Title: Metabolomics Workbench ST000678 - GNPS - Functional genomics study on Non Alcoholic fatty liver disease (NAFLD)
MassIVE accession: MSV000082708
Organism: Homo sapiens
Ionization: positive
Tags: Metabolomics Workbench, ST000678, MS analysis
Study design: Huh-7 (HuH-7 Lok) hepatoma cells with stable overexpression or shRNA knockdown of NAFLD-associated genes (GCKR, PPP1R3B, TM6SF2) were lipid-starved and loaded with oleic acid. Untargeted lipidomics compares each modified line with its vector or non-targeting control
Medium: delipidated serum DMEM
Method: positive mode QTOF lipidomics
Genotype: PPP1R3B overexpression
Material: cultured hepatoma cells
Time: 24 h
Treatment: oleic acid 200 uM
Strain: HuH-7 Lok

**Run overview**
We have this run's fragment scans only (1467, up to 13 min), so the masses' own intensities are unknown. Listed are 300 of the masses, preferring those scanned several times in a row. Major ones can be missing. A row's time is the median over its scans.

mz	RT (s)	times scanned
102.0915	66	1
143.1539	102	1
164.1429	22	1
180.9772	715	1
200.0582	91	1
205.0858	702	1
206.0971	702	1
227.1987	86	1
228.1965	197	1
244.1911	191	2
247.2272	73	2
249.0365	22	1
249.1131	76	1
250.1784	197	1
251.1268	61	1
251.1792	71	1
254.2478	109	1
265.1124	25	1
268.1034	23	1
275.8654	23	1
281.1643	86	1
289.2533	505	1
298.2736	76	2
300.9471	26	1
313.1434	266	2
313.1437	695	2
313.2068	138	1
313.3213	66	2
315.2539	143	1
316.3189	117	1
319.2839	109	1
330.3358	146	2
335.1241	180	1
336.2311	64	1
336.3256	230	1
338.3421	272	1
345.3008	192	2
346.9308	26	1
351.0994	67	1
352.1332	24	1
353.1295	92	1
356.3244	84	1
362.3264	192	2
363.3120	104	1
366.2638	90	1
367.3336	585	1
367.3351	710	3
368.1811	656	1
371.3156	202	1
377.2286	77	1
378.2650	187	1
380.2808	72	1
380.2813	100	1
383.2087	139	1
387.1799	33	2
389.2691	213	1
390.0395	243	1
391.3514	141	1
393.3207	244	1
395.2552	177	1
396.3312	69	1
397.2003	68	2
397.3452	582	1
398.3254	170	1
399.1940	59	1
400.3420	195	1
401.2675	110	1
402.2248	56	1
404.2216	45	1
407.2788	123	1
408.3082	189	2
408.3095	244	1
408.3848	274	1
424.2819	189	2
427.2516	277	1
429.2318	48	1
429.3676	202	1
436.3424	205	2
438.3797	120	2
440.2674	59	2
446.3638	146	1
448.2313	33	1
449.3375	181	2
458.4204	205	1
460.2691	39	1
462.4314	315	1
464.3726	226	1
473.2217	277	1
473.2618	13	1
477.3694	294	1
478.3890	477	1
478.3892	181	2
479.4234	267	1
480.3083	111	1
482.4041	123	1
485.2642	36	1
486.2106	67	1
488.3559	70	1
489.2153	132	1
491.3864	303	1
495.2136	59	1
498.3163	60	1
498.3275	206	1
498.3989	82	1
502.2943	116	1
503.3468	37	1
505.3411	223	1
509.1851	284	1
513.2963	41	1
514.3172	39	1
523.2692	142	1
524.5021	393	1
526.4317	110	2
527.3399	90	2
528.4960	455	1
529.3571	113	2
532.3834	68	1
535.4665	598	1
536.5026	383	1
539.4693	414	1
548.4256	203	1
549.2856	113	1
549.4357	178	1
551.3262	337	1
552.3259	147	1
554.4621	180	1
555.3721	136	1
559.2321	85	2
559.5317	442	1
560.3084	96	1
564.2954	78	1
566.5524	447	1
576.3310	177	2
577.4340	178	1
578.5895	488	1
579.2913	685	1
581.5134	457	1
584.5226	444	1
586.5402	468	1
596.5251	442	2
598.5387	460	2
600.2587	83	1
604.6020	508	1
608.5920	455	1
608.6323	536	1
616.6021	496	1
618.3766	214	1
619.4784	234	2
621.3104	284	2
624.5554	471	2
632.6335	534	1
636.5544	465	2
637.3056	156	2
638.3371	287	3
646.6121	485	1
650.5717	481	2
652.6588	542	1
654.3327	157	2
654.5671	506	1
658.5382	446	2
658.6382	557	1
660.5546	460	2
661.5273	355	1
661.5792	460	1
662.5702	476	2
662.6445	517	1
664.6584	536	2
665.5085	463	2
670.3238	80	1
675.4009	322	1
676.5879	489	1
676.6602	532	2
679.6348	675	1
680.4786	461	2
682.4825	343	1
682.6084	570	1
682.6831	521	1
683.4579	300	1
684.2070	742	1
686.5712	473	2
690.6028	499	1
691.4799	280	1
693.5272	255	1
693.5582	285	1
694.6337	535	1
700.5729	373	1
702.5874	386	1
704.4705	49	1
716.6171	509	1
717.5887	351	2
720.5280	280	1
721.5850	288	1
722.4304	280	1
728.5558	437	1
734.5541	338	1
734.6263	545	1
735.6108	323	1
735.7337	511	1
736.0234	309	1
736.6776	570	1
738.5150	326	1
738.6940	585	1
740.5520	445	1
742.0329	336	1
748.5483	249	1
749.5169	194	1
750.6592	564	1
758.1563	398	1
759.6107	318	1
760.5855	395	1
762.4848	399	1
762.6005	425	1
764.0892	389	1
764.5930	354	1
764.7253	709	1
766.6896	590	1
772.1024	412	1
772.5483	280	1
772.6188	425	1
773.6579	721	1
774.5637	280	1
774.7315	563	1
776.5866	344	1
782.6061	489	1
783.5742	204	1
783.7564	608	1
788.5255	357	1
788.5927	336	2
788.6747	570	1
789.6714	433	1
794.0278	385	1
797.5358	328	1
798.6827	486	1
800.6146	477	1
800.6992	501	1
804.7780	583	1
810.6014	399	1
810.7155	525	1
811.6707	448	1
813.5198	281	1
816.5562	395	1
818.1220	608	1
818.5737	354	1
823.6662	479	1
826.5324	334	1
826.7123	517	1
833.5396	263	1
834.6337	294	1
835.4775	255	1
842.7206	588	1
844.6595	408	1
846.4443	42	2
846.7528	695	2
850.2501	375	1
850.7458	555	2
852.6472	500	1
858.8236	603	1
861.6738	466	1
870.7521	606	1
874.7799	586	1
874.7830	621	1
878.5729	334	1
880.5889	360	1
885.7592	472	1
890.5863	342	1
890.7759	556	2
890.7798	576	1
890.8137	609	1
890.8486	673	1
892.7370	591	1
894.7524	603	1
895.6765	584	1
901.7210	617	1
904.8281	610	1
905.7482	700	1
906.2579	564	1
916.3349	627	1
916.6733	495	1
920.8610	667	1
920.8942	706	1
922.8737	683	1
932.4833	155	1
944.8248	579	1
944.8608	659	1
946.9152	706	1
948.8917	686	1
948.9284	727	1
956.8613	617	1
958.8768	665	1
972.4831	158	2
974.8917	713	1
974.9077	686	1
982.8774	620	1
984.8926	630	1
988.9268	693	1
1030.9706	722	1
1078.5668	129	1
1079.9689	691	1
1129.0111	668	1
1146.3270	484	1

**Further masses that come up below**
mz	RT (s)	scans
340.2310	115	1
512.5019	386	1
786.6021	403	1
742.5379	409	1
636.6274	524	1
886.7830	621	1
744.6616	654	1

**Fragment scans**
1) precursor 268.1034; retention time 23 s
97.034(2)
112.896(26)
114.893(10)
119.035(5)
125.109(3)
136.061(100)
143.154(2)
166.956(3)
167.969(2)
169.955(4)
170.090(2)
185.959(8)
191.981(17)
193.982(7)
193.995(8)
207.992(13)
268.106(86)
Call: [M+H]+ of C10H13N5O4, probably Adenosine, Nc1ncnc2c1ncn2C1OC(CO)C(O)C1O. Estimated probability 0.70.
Chance of each structure for C10H13N5O4 [M+H]+:
- Adenosine, Nc1ncnc2c1ncn2C1OC(CO)C(O)C1O 70%
- none of these 30%
Assigned peaks:
- 268.106 = C10H14N5O4+ precursor
- 119.035 = C5H3N4+

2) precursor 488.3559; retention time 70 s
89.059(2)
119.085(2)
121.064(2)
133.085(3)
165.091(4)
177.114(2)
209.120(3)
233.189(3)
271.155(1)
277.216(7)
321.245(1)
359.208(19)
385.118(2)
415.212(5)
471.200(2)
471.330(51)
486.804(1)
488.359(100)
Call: [M+NH4]+ of C26H46O7, probably CC(C)(C)CC(C)(C)c1ccc(OCCOCCOCCOCCOCCOCCO)cc1. Estimated probability 0.77.
Chance of each structure for C26H46O7 [M+NH4]+:
- CC(C)(C)CC(C)(C)c1ccc(OCCOCCOCCOCCOCCOCCO)cc1 77%
- none of these 23%
Assigned peaks:
- 488.359 = C26H50NO7+ precursor
- 471.330 = C26H47O7+ (loss of NH3)
- 359.208 = C18H31O7+ (piece *c1ccc(OCCOCCOCCOCCOCCOCCO)cc1)
- 233.189 = C16H25O+ (piece *CCOc1ccc(C(C)(C)CC(C)(C)C)cc1)
- 165.091 = C10H13O2+

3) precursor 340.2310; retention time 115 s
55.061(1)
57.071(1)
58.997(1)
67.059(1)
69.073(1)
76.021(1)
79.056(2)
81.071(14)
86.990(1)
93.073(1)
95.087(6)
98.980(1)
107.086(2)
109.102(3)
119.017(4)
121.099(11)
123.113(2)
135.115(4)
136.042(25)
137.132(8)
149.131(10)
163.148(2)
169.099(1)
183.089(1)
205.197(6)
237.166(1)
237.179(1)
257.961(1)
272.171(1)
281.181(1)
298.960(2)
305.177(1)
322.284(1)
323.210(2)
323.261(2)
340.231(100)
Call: [M+H]+ of C19H33NO2S, probably S-[(2E,6E)-farnesyl]-cysteine methyl ester, COC(=O)C(N)CSCC=C(C)CCC=C(C)CCC=C(C)C. Estimated probability 0.74.
Chance of each structure for C19H33NO2S [M+H]+:
- S-[(2E,6E)-farnesyl]-cysteine methyl ester, COC(=O)C(N)CSCC=C(C)CCC=C(C)CCC=C(C)C 74%
- none of these 26%
Assigned peaks:
- 340.231 = C19H34NO2S+ precursor
- 237.166 = C15H25S+ (piece *SCC=C(C)CCC=C(C)CCC=C(C)C)
- 163.148 = C12H19+
- 149.131 = C11H17+
- 137.132 = C10H17+ (piece *CC=C(C)CCC=C(C)C)
- 136.042 = C4H10NO2S+ (piece *SCC(N)C(=O)OC)
- 119.017 = C4H7O2S+
- 109.102 = C8H13+
- 107.086 = C8H11+
- 95.087 = C7H11+
- 86.990 = C3H3OS+
- 81.071 = C6H9+
- 76.021 = C2H6NS+

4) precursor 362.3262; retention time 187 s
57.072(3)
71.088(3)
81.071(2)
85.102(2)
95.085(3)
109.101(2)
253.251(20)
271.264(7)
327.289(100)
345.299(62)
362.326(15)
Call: Probably MG 17:0, C20H40O4, as [M+NH4]+. Estimated probability 0.83.
Assigned peaks:
- 362.326 = C20H44NO4+ precursor
- 345.299 = C20H41O4+ (loss of NH3)
- 327.289 = C20H39O3+ (loss of H2O + NH3)
- 271.264 = C17H35O2+ (loss of C3H9NO2)
- 253.251 = C17H33O+

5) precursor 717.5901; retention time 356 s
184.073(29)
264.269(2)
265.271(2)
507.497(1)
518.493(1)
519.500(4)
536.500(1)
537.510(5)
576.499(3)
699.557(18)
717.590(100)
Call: SM 35:1;O2, C40H81N2O6P, [M+H]+; sphingomyelin by its class-specific fragments.
Assigned peaks:
- 717.590 = C40H82N2O6P+ precursor
- 264.269 = C18H34N+
- 184.073 = C5H15NO4P+

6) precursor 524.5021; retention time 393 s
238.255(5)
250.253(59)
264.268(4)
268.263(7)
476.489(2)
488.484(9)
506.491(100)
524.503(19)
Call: Tentatively the lipid Cer 33:1;O2 (C33H65NO3, [M+H]+). Estimated probability 0.52.
Assigned peaks:
- 524.503 = C33H66NO3+ precursor
- 506.491 = C33H64NO2+ (loss of H2O)
- 488.484 = C33H62NO+ (loss of 2 H2O)
- 268.263 = C17H34NO+
- 264.268 = C18H34N+
- 250.253 = C17H32N+

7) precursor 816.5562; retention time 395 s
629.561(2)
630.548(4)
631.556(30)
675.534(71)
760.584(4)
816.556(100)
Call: Fragments are those of a phosphatidylethanolamine. Mass fits PE 42:8, C47H78NO8P, as [M+H]+.
Assigned peaks:
- 816.556 = C47H79NO8P+ precursor
- 675.534 = C45H71O4+
- 630.548 = C40H72NO4+

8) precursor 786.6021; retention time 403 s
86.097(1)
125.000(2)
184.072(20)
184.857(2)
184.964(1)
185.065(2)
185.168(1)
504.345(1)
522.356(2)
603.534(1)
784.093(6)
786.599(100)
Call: Level 3: PC 36:2 | C44H84NO8P | [M+H]+.
Assigned peaks:
- 786.599 = C44H85NO8P+ precursor
- 603.534 = C39H71O4+
- 522.356 = C26H53NO7P+
- 504.345 = C26H51NO6P+
- 184.072 = C5H15NO4P+
- 125.000 = C2H6O4P+
- 86.097 = C5H12N+

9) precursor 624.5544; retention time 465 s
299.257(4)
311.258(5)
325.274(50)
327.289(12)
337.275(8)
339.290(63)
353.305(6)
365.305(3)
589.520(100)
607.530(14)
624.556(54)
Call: Level 3: DG 17:1_18:1 | C38H70O5 | [M+NH4]+.
Assigned peaks:
- 624.556 = C38H74NO5+ precursor
- 607.530 = C38H71O5+ (loss of NH3)
- 589.520 = C38H69O4+ (loss of H2O + NH3)
- 353.305 = C22H41O3+
- 339.290 = C21H39O3+
- 337.275 = C21H37O3+
- 327.289 = C20H39O3+
- 325.274 = C20H37O3+
- 311.258 = C19H35O3+
- 299.257 = C18H35O3+

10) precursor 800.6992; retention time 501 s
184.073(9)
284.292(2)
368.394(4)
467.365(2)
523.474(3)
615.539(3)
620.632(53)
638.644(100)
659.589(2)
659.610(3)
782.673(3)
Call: Tentatively the lipid HexCer 41:0;O2 (C47H93NO8, [M+H]+). Estimated probability 0.65.
Assigned peaks:
- 638.644 = C41H84NO3+
- 620.632 = C41H82NO2+

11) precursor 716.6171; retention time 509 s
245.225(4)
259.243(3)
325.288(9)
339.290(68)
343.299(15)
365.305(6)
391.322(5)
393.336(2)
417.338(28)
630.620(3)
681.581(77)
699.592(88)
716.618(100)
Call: DG 18:1_24:4, C45H78O5, [M+NH4]+; diacylglycerol by its class-specific fragments. Double-bond positions are not determined.
Assigned peaks:
- 716.618 = C45H82NO5+ precursor
- 699.592 = C45H79O5+ (loss of NH3)
- 681.581 = C45H77O4+ (loss of H2O + NH3)
- 417.338 = C27H45O3+
- 391.322 = C25H43O3+
- 365.305 = C23H41O3+
- 343.299 = C24H39O+
- 339.290 = C21H39O3+
- 325.288 = C24H37+
- 245.225 = C18H29+

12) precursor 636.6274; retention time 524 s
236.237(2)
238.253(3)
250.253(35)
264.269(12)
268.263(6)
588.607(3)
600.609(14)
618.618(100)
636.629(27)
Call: Tentatively the lipid Cer 41:1;O2 (C41H81NO3, [M+H]+). Estimated probability 0.54.
Assigned peaks:
- 636.629 = C41H82NO3+ precursor
- 618.618 = C41H80NO2+ (loss of H2O)
- 600.609 = C41H78NO+ (loss of 2 H2O)
- 268.263 = C17H34NO+
- 264.269 = C18H34N+
- 250.253 = C17H32N+

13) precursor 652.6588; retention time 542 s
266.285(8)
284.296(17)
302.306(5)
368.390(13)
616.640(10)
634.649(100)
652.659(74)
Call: C42H85NO3, seen as [M+H]+: Cer 42:0;O2.
Assigned peaks:
- 652.659 = C42H86NO3+ precursor
- 634.649 = C42H84NO2+ (loss of H2O)
- 616.640 = C42H82NO+ (loss of 2 H2O)
- 368.390 = C24H50NO+
- 302.306 = C18H40NO2+
- 284.296 = C18H38NO+
- 266.285 = C18H36N+

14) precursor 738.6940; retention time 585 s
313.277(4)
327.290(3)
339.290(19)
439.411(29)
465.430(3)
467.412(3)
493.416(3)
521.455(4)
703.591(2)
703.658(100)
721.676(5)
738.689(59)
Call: The fragments point to diacylglycerol: DG 18:1_25:0, C46H88O5, [M+NH4]+.
Assigned peaks:
- 738.689 = C46H92NO5+ precursor
- 703.658 = C46H87O4+ (loss of H2O + NH3)
- 439.411 = C28H55O3+
- 339.290 = C21H39O3+

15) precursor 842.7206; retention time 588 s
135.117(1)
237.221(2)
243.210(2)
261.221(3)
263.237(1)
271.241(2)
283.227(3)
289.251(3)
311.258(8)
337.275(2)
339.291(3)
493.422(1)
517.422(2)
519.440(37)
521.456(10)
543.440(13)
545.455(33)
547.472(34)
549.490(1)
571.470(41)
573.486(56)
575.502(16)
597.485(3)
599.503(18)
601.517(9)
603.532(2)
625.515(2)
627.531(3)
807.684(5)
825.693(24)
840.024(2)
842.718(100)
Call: triacylglycerol; TG 50:5; C53H92O6; [M+NH4]+.
Assigned peaks:
- 842.718 = C53H96NO6+ precursor
- 825.693 = C53H93O6+ (loss of NH3)
- 807.684 = C53H91O5+ (loss of H2O + NH3)
- 627.531 = C41H71O4+
- 625.515 = C41H69O4+
- 601.517 = C39H69O4+
- 599.503 = C39H67O4+
- 597.485 = C39H65O4+
- 575.502 = C37H67O4+
- 573.486 = C37H65O4+
- 571.470 = C37H63O4+
- 547.472 = C35H63O4+
- 545.455 = C35H61O4+
- 543.440 = C35H59O4+
- 521.456 = C33H61O4+
- 519.440 = C33H59O4+
- 339.291 = C21H39O3+
- 311.258 = C19H35O3+
- 289.251 = C20H33O+
- 283.227 = C17H31O3+
- 261.221 = C18H29O+

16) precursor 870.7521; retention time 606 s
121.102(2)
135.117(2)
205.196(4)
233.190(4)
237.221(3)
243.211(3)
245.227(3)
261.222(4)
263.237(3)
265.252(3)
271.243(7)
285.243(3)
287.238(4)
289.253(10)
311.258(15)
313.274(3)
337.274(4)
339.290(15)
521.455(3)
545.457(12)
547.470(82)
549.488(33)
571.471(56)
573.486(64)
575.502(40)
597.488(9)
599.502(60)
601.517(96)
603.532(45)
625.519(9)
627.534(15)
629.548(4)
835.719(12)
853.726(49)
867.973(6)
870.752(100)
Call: [M+NH4]+ of TG 52:5, C55H96O6 (rule-based lipid annotation). Only the total of carbons and double bonds is known.
Assigned peaks:
- 870.752 = C55H100NO6+ precursor
- 853.726 = C55H97O6+ (loss of NH3)
- 835.719 = C55H95O5+ (loss of H2O + NH3)
- 627.534 = C41H71O4+
- 625.519 = C41H69O4+
- 603.532 = C39H71O4+
- 601.517 = C39H69O4+
- 599.502 = C39H67O4+
- 597.488 = C39H65O4+
- 575.502 = C37H67O4+
- 573.486 = C37H65O4+
- 571.471 = C37H63O4+
- 549.488 = C35H65O4+
- 547.470 = C35H63O4+
- 545.457 = C35H61O4+
- 339.290 = C21H39O3+
- 337.274 = C21H37O3+
- 311.258 = C19H35O3+
- 289.253 = C20H33O+
- 271.243 = C20H31+

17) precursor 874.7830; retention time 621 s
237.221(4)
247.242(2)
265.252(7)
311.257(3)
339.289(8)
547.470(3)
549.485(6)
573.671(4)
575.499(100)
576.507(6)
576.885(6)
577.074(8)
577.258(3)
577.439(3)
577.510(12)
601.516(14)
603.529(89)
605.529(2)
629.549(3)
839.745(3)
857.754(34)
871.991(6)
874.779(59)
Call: [M+NH4]+ of TG 52:3, C55H100O6 (rule-based lipid annotation).
Assigned peaks:
- 874.779 = C55H104NO6+ precursor
- 857.754 = C55H101O6+ (loss of NH3)
- 601.516 = C39H69O4+
- 577.510 = C36H67NO4+•
- 575.499 = C37H67O4+
- 549.485 = C35H65O4+
- 339.289 = C21H39O3+
- 265.252 = C18H33O+
- 237.221 = C16H29O+

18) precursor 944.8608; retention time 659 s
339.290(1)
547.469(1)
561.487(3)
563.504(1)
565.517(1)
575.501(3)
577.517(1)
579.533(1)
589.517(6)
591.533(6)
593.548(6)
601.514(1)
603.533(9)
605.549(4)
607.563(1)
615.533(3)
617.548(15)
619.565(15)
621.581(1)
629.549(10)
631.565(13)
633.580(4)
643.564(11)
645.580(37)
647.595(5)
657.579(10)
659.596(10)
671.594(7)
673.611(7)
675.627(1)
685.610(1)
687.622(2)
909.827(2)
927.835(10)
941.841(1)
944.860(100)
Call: [M+NH4]+ of TG 57:3, C60H110O6 (rule-based lipid annotation).
Assigned peaks:
- 944.860 = C60H114NO6+ precursor
- 927.835 = C60H111O6+ (loss of NH3)
- 909.827 = C60H109O5+ (loss of H2O + NH3)
- 673.611 = C44H81O4+
- 671.594 = C44H79O4+
- 659.596 = C43H79O4+
- 657.579 = C43H77O4+
- 647.595 = C42H79O4+
- 645.580 = C42H77O4+
- 643.564 = C42H75O4+
- 633.580 = C41H77O4+
- 631.565 = C41H75O4+
- 629.549 = C41H73O4+
- 619.565 = C40H75O4+
- 617.548 = C40H73O4+
- 615.533 = C40H71O4+
- 605.549 = C39H73O4+
- 603.533 = C39H71O4+
- 593.548 = C38H73O4+
- 591.533 = C38H71O4+
- 589.517 = C38H69O4+
- 575.501 = C37H67O4+
- 561.487 = C36H65O4+

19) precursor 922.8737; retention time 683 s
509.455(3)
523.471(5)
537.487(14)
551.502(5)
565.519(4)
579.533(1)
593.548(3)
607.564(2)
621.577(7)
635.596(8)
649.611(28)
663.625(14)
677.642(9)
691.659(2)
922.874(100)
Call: [M+NH4]+ of TG 55:0, C58H112O6 (rule-based lipid annotation).
Assigned peaks:
- 922.874 = C58H116NO6+ precursor
- 691.659 = C45H87O4+
- 677.642 = C44H85O4+
- 663.625 = C43H83O4+
- 649.611 = C42H81O4+
- 635.596 = C41H79O4+
- 621.577 = C40H77O4+
- 607.564 = C39H75O4+
- 593.548 = C38H73O4+
- 579.533 = C37H71O4+
- 565.519 = C36H69O4+
- 551.502 = C35H67O4+
- 537.487 = C34H65O4+
- 523.471 = C33H63O4+
- 509.455 = C32H61O4+

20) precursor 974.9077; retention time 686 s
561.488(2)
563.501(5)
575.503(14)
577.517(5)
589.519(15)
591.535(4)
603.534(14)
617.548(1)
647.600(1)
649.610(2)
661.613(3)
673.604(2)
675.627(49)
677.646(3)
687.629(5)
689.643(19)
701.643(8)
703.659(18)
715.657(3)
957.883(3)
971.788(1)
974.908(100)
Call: Level 3: TG 59:2 | C62H116O6 | [M+NH4]+.
Assigned peaks:
- 974.908 = C62H120NO6+ precursor
- 957.883 = C62H117O6+ (loss of NH3)
- 715.657 = C47H87O4+
- 703.659 = C46H87O4+
- 701.643 = C46H85O4+
- 689.643 = C45H85O4+
- 687.629 = C45H83O4+
- 677.646 = C44H85O4+
- 675.627 = C44H83O4+
- 661.613 = C43H81O4+
- 603.534 = C39H71O4+
- 591.535 = C38H71O4+
- 589.519 = C38H69O4+
- 577.517 = C37H69O4+
- 575.503 = C37H67O4+
- 563.501 = C36H67O4+

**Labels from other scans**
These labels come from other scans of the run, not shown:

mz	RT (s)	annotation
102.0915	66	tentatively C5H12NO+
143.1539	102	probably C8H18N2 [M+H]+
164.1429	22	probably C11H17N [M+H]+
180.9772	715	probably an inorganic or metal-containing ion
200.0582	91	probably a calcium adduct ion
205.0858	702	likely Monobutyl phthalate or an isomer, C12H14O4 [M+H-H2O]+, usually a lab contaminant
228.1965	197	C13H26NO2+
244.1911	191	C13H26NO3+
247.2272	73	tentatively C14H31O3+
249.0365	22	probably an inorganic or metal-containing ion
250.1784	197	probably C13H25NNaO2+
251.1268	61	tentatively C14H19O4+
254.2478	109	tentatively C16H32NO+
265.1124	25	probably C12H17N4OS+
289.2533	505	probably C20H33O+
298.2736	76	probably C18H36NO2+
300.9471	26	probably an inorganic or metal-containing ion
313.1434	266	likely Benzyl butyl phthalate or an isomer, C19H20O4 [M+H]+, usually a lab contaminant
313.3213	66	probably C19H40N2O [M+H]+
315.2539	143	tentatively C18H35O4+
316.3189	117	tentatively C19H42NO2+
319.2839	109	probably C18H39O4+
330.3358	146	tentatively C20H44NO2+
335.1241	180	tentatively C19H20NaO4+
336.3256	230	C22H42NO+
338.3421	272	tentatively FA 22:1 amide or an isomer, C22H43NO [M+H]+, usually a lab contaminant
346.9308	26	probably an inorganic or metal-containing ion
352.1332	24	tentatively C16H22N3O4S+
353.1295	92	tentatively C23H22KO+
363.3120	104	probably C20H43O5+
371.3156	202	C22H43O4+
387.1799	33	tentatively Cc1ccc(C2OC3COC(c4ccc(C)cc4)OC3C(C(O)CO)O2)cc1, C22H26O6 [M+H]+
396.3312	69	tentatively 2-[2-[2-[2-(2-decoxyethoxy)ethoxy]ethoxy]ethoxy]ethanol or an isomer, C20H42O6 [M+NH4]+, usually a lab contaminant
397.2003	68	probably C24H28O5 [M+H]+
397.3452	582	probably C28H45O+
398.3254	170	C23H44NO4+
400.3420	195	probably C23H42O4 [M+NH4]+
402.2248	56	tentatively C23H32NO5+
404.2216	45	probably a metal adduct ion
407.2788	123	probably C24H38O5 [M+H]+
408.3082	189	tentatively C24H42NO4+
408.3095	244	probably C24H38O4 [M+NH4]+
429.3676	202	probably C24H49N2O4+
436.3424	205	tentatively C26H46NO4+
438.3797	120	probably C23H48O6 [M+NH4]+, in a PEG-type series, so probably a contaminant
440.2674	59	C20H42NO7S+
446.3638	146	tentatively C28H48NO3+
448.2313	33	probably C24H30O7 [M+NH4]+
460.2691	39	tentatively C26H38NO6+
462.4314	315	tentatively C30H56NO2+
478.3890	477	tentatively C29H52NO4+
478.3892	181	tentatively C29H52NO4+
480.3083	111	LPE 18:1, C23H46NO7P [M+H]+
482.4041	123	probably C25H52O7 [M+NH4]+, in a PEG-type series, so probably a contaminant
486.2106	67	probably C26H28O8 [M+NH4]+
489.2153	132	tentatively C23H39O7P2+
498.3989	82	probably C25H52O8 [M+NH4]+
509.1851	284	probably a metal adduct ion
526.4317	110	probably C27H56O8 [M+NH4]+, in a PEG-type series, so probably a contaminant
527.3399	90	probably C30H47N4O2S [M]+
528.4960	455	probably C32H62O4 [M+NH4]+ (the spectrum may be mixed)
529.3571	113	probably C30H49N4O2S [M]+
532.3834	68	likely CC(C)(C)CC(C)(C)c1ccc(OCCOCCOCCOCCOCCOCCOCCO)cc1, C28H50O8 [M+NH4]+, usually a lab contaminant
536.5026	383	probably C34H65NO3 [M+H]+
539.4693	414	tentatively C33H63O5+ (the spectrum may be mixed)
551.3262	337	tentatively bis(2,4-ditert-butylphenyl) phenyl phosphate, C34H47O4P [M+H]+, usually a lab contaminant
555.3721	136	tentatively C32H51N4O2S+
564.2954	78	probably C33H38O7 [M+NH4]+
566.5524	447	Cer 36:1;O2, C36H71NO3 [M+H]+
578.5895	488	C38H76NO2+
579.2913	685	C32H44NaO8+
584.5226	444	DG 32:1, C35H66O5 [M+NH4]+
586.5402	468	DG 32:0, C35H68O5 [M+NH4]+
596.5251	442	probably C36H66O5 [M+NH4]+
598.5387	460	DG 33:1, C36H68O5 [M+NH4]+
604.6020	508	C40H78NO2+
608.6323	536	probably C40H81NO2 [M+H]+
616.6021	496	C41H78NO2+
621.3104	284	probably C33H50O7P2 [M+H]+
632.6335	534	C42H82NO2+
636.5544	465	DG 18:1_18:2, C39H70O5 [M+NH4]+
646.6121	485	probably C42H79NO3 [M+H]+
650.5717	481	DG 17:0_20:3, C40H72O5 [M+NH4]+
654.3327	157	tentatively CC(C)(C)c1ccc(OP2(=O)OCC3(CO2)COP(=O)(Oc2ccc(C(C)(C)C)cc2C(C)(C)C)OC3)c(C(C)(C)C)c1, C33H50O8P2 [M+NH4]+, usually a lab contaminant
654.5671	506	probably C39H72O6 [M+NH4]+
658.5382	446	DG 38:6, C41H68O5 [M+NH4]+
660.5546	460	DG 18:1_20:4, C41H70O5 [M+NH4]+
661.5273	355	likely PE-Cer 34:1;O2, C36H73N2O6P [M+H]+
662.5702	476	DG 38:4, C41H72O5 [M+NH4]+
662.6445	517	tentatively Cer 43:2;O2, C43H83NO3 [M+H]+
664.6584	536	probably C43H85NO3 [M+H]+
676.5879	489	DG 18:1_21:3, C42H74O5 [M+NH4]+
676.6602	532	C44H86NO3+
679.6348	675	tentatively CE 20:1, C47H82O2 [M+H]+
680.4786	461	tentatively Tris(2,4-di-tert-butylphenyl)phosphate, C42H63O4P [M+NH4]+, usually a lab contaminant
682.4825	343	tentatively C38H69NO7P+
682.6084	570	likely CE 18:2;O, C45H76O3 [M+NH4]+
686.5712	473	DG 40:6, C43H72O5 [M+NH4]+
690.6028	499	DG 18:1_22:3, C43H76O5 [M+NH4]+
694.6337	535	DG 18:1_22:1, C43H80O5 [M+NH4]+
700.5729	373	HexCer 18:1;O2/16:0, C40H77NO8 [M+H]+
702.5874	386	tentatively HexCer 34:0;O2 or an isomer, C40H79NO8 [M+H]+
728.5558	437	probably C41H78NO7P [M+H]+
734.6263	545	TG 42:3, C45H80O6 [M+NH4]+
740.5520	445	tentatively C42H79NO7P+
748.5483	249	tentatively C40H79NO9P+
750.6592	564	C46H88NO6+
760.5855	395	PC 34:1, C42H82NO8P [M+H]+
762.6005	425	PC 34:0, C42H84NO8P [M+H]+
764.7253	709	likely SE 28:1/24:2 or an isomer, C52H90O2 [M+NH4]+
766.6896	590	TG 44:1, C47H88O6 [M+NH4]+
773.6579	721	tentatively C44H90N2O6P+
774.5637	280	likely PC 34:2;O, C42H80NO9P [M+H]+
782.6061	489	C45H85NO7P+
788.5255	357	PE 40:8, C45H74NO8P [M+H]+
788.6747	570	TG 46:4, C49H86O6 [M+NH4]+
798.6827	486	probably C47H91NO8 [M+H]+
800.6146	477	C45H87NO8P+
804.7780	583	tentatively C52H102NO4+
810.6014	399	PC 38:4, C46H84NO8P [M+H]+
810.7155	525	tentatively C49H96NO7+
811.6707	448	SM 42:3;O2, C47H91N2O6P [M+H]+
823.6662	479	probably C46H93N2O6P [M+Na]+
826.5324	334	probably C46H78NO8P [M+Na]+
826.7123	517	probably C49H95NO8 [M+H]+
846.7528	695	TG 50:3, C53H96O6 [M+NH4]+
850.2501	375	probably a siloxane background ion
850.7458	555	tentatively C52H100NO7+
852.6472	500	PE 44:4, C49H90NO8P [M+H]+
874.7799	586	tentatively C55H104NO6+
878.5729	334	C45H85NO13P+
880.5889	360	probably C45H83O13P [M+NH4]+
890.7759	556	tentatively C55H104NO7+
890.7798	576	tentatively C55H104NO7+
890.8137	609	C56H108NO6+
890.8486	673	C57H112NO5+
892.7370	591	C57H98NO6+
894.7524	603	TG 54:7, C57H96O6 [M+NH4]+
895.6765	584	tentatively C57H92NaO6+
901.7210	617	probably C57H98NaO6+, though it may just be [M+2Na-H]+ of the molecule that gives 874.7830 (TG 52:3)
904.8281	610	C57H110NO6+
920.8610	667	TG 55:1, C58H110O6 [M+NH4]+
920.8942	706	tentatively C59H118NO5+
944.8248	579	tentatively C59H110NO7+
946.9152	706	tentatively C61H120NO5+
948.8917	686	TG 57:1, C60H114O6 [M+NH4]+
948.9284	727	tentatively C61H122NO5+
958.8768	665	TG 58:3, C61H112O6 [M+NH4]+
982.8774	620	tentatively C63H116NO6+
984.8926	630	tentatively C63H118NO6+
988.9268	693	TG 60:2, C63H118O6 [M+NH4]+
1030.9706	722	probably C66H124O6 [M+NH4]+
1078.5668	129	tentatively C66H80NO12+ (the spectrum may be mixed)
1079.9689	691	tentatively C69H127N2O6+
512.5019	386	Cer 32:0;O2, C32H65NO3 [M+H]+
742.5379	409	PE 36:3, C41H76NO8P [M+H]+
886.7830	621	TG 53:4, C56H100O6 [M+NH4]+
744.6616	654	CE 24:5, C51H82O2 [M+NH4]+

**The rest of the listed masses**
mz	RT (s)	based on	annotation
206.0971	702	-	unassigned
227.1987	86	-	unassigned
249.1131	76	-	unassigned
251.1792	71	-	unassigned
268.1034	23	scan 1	likely Adenosine, C10H13N5O4 [M+H]+
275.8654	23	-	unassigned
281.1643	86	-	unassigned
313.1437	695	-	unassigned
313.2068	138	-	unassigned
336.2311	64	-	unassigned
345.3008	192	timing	probably [M+H]+ of the molecule that gives 362.3264 (likely MG 17:0)
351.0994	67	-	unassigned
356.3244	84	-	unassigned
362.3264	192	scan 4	likely MG 17:0, C20H40O4 [M+NH4]+
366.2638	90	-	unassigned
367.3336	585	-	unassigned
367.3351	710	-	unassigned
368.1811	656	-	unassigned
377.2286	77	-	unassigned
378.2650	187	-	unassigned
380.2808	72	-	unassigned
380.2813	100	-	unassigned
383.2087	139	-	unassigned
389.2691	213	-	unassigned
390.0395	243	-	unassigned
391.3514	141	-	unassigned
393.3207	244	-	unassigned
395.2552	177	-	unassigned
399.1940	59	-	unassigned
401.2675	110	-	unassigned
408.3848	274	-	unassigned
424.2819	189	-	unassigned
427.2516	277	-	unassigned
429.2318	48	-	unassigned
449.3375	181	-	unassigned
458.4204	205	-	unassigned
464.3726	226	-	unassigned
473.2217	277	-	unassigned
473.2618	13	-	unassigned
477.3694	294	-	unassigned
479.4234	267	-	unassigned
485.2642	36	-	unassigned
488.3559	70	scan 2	likely CC(C)(C)CC(C)(C)c1ccc(OCCOCCOCCOCCOCCOCCO)cc1, C26H46O7 [M+NH4]+, usually a lab contaminant
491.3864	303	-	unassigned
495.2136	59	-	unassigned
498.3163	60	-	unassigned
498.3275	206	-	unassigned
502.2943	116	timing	probably [M+Na]+ of the molecule that gives 480.3083 (LPE 18:1)
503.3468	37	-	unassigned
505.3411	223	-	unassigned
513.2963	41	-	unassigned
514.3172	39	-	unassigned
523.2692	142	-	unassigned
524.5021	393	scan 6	tentatively Cer 33:1;O2, C33H65NO3 [M+H]+
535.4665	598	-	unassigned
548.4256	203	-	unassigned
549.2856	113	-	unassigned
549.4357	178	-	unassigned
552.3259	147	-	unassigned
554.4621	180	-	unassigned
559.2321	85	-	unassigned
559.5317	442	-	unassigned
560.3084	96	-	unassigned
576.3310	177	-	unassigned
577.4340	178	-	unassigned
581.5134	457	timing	probably [M+H]+ of the molecule that gives 598.5387 (DG 33:1)
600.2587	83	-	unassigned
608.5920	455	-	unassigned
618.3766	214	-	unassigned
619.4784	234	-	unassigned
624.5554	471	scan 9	DG 17:1_18:1, C38H70O5 [M+NH4]+
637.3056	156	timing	probably [M+H]+ of the molecule that gives 654.3327 (C33H50O8P2), usually a lab contaminant
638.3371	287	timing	probably [M+NH4]+ of the molecule that gives 621.3104 (C33H50O7P2)
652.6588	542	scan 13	putatively Cer 42:0;O2, C42H85NO3 [M+H]+
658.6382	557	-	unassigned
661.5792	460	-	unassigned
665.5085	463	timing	probably [M+Na]+ of the molecule that gives 660.5546 (DG 18:1_20:4)
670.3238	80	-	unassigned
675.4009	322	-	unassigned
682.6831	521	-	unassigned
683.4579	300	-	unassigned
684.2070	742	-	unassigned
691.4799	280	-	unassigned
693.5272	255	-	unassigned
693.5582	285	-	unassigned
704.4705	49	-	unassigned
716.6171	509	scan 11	DG 18:1_24:4, C45H78O5 [M+NH4]+
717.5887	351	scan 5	SM 35:1;O2, C40H81N2O6P [M+H]+
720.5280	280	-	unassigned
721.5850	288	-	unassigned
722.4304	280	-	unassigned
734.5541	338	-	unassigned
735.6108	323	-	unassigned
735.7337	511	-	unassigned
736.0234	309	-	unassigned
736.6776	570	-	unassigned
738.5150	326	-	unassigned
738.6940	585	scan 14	DG 18:1_25:0, C46H88O5 [M+NH4]+
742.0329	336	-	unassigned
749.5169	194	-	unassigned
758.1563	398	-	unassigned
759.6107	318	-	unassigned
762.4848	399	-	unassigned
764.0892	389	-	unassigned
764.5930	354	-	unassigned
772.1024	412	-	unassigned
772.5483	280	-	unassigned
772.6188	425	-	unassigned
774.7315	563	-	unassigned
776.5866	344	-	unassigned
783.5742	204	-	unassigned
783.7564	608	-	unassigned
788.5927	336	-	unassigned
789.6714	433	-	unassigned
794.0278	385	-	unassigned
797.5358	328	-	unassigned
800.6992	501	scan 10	tentatively HexCer 41:0;O2, C47H93NO8 [M+H]+
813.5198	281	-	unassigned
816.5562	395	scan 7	PE 42:8, C47H78NO8P [M+H]+
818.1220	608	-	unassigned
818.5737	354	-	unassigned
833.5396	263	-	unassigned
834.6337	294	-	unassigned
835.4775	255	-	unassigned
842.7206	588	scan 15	TG 50:5, C53H92O6 [M+NH4]+
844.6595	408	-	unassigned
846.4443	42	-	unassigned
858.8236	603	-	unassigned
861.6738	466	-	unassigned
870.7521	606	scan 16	TG 52:5, C55H96O6 [M+NH4]+
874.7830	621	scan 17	TG 52:3, C55H100O6 [M+NH4]+
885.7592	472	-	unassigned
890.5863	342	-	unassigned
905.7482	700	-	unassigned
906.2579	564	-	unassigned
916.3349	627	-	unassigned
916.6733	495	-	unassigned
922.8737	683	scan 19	TG 55:0, C58H112O6 [M+NH4]+
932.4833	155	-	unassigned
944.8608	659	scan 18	TG 57:3, C60H110O6 [M+NH4]+
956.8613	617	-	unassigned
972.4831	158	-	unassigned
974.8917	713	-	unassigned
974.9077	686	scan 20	TG 59:2, C62H116O6 [M+NH4]+
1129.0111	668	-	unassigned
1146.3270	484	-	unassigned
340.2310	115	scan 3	likely S-[(2E,6E)-farnesyl]-cysteine methyl ester, C19H33NO2S [M+H]+
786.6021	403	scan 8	PC 36:2, C44H84NO8P [M+H]+
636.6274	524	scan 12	tentatively Cer 41:1;O2, C41H81NO3 [M+H]+

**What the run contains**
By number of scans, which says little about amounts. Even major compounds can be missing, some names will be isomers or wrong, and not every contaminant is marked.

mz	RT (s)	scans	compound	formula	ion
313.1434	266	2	likely Benzyl butyl phthalate or an isomer, usually a lab contaminant	C19H20O4	[M+H]+
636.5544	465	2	DG 18:1_18:2	C39H70O5	[M+NH4]+
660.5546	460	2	DG 18:1_20:4	C41H70O5	[M+NH4]+
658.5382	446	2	DG 38:6	C41H68O5	[M+NH4]+
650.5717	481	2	DG 17:0_20:3	C40H72O5	[M+NH4]+
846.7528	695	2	TG 50:3	C53H96O6	[M+NH4]+
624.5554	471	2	DG 17:1_18:1	C38H70O5	[M+NH4]+
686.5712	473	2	DG 40:6	C43H72O5	[M+NH4]+
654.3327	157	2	tentatively CC(C)(C)c1ccc(OP2(=O)OCC3(CO2)COP(=O)(Oc2ccc(C(C)(C)C)cc2C(C)(C)C)OC3)c(C(C)(C)C)c1, usually a lab contaminant	C33H50O8P2	[M+NH4]+
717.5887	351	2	SM 35:1;O2	C40H81N2O6P	[M+H]+
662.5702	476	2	DG 38:4	C41H72O5	[M+NH4]+
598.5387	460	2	DG 33:1	C36H68O5	[M+NH4]+
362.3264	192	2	likely MG 17:0	C20H40O4	[M+NH4]+
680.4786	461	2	tentatively Tris(2,4-di-tert-butylphenyl)phosphate, usually a lab contaminant	C42H63O4P	[M+NH4]+
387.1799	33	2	tentatively Cc1ccc(C2OC3COC(c4ccc(C)cc4)OC3C(C(O)CO)O2)cc1	C22H26O6	[M+H]+
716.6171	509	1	DG 18:1_24:4	C45H78O5	[M+NH4]+
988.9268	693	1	TG 60:2	C63H118O6	[M+NH4]+
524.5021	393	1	tentatively Cer 33:1;O2	C33H65NO3	[M+H]+
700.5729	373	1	HexCer 18:1;O2/16:0	C40H77NO8	[M+H]+
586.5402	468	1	DG 32:0	C35H68O5	[M+NH4]+
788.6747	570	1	TG 46:4	C49H86O6	[M+NH4]+
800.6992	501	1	tentatively HexCer 41:0;O2	C47H93NO8	[M+H]+
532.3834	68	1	likely CC(C)(C)CC(C)(C)c1ccc(OCCOCCOCCOCCOCCOCCOCCO)cc1, usually a lab contaminant	C28H50O8	[M+NH4]+
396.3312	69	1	tentatively 2-[2-[2-[2-(2-decoxyethoxy)ethoxy]ethoxy]ethoxy]ethanol or an isomer, usually a lab contaminant	C20H42O6	[M+NH4]+
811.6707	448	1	SM 42:3;O2	C47H91N2O6P	[M+H]+
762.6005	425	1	PC 34:0	C42H84NO8P	[M+H]+
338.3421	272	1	tentatively FA 22:1 amide or an isomer, usually a lab contaminant	C22H43NO	[M+H]+
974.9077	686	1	TG 59:2	C62H116O6	[M+NH4]+
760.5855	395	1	PC 34:1	C42H82NO8P	[M+H]+
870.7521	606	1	TG 52:5	C55H96O6	[M+NH4]+
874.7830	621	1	TG 52:3	C55H100O6	[M+NH4]+
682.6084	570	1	likely CE 18:2;O	C45H76O3	[M+NH4]+
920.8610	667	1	TG 55:1	C58H110O6	[M+NH4]+
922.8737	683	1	TG 55:0	C58H112O6	[M+NH4]+
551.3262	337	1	tentatively bis(2,4-ditert-butylphenyl) phenyl phosphate, usually a lab contaminant	C34H47O4P	[M+H]+
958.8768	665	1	TG 58:3	C61H112O6	[M+NH4]+
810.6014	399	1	PC 38:4	C46H84NO8P	[M+H]+
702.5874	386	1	tentatively HexCer 34:0;O2 or an isomer	C40H79NO8	[M+H]+
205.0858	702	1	likely Monobutyl phthalate or an isomer, usually a lab contaminant	C12H14O4	[M+H-H2O]+
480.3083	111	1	LPE 18:1	C23H46NO7P	[M+H]+
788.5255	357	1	PE 40:8	C45H74NO8P	[M+H]+
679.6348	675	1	tentatively CE 20:1	C47H82O2	[M+H]+
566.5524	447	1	Cer 36:1;O2	C36H71NO3	[M+H]+
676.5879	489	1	DG 18:1_21:3	C42H74O5	[M+NH4]+
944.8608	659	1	TG 57:3	C60H110O6	[M+NH4]+
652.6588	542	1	putatively Cer 42:0;O2	C42H85NO3	[M+H]+
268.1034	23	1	likely Adenosine	C10H13N5O4	[M+H]+
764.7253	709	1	likely SE 28:1/24:2 or an isomer	C52H90O2	[M+NH4]+
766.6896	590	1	TG 44:1	C47H88O6	[M+NH4]+
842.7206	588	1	TG 50:5	C53H92O6	[M+NH4]+
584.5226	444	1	DG 32:1	C35H66O5	[M+NH4]+
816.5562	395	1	PE 42:8	C47H78NO8P	[M+H]+
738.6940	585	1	DG 18:1_25:0	C46H88O5	[M+NH4]+
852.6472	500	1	PE 44:4	C49H90NO8P	[M+H]+
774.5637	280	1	likely PC 34:2;O	C42H80NO9P	[M+H]+
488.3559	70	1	likely CC(C)(C)CC(C)(C)c1ccc(OCCOCCOCCOCCOCCOCCO)cc1, usually a lab contaminant	C26H46O7	[M+NH4]+
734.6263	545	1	TG 42:3	C45H80O6	[M+NH4]+
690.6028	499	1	DG 18:1_22:3	C43H76O5	[M+NH4]+
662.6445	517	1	tentatively Cer 43:2;O2	C43H83NO3	[M+H]+
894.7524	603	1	TG 54:7	C57H96O6	[M+NH4]+
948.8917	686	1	TG 57:1	C60H114O6	[M+NH4]+
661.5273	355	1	likely PE-Cer 34:1;O2	C36H73N2O6P	[M+H]+
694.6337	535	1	DG 18:1_22:1	C43H80O5	[M+NH4]+
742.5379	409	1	PE 36:3	C41H76NO8P	[M+H]+
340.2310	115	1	likely S-[(2E,6E)-farnesyl]-cysteine methyl ester	C19H33NO2S	[M+H]+
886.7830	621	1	TG 53:4	C56H100O6	[M+NH4]+
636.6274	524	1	tentatively Cer 41:1;O2	C41H81NO3	[M+H]+
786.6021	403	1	PC 36:2	C44H84NO8P	[M+H]+
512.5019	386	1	Cer 32:0;O2	C32H65NO3	[M+H]+
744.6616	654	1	CE 24:5	C51H82O2	[M+NH4]+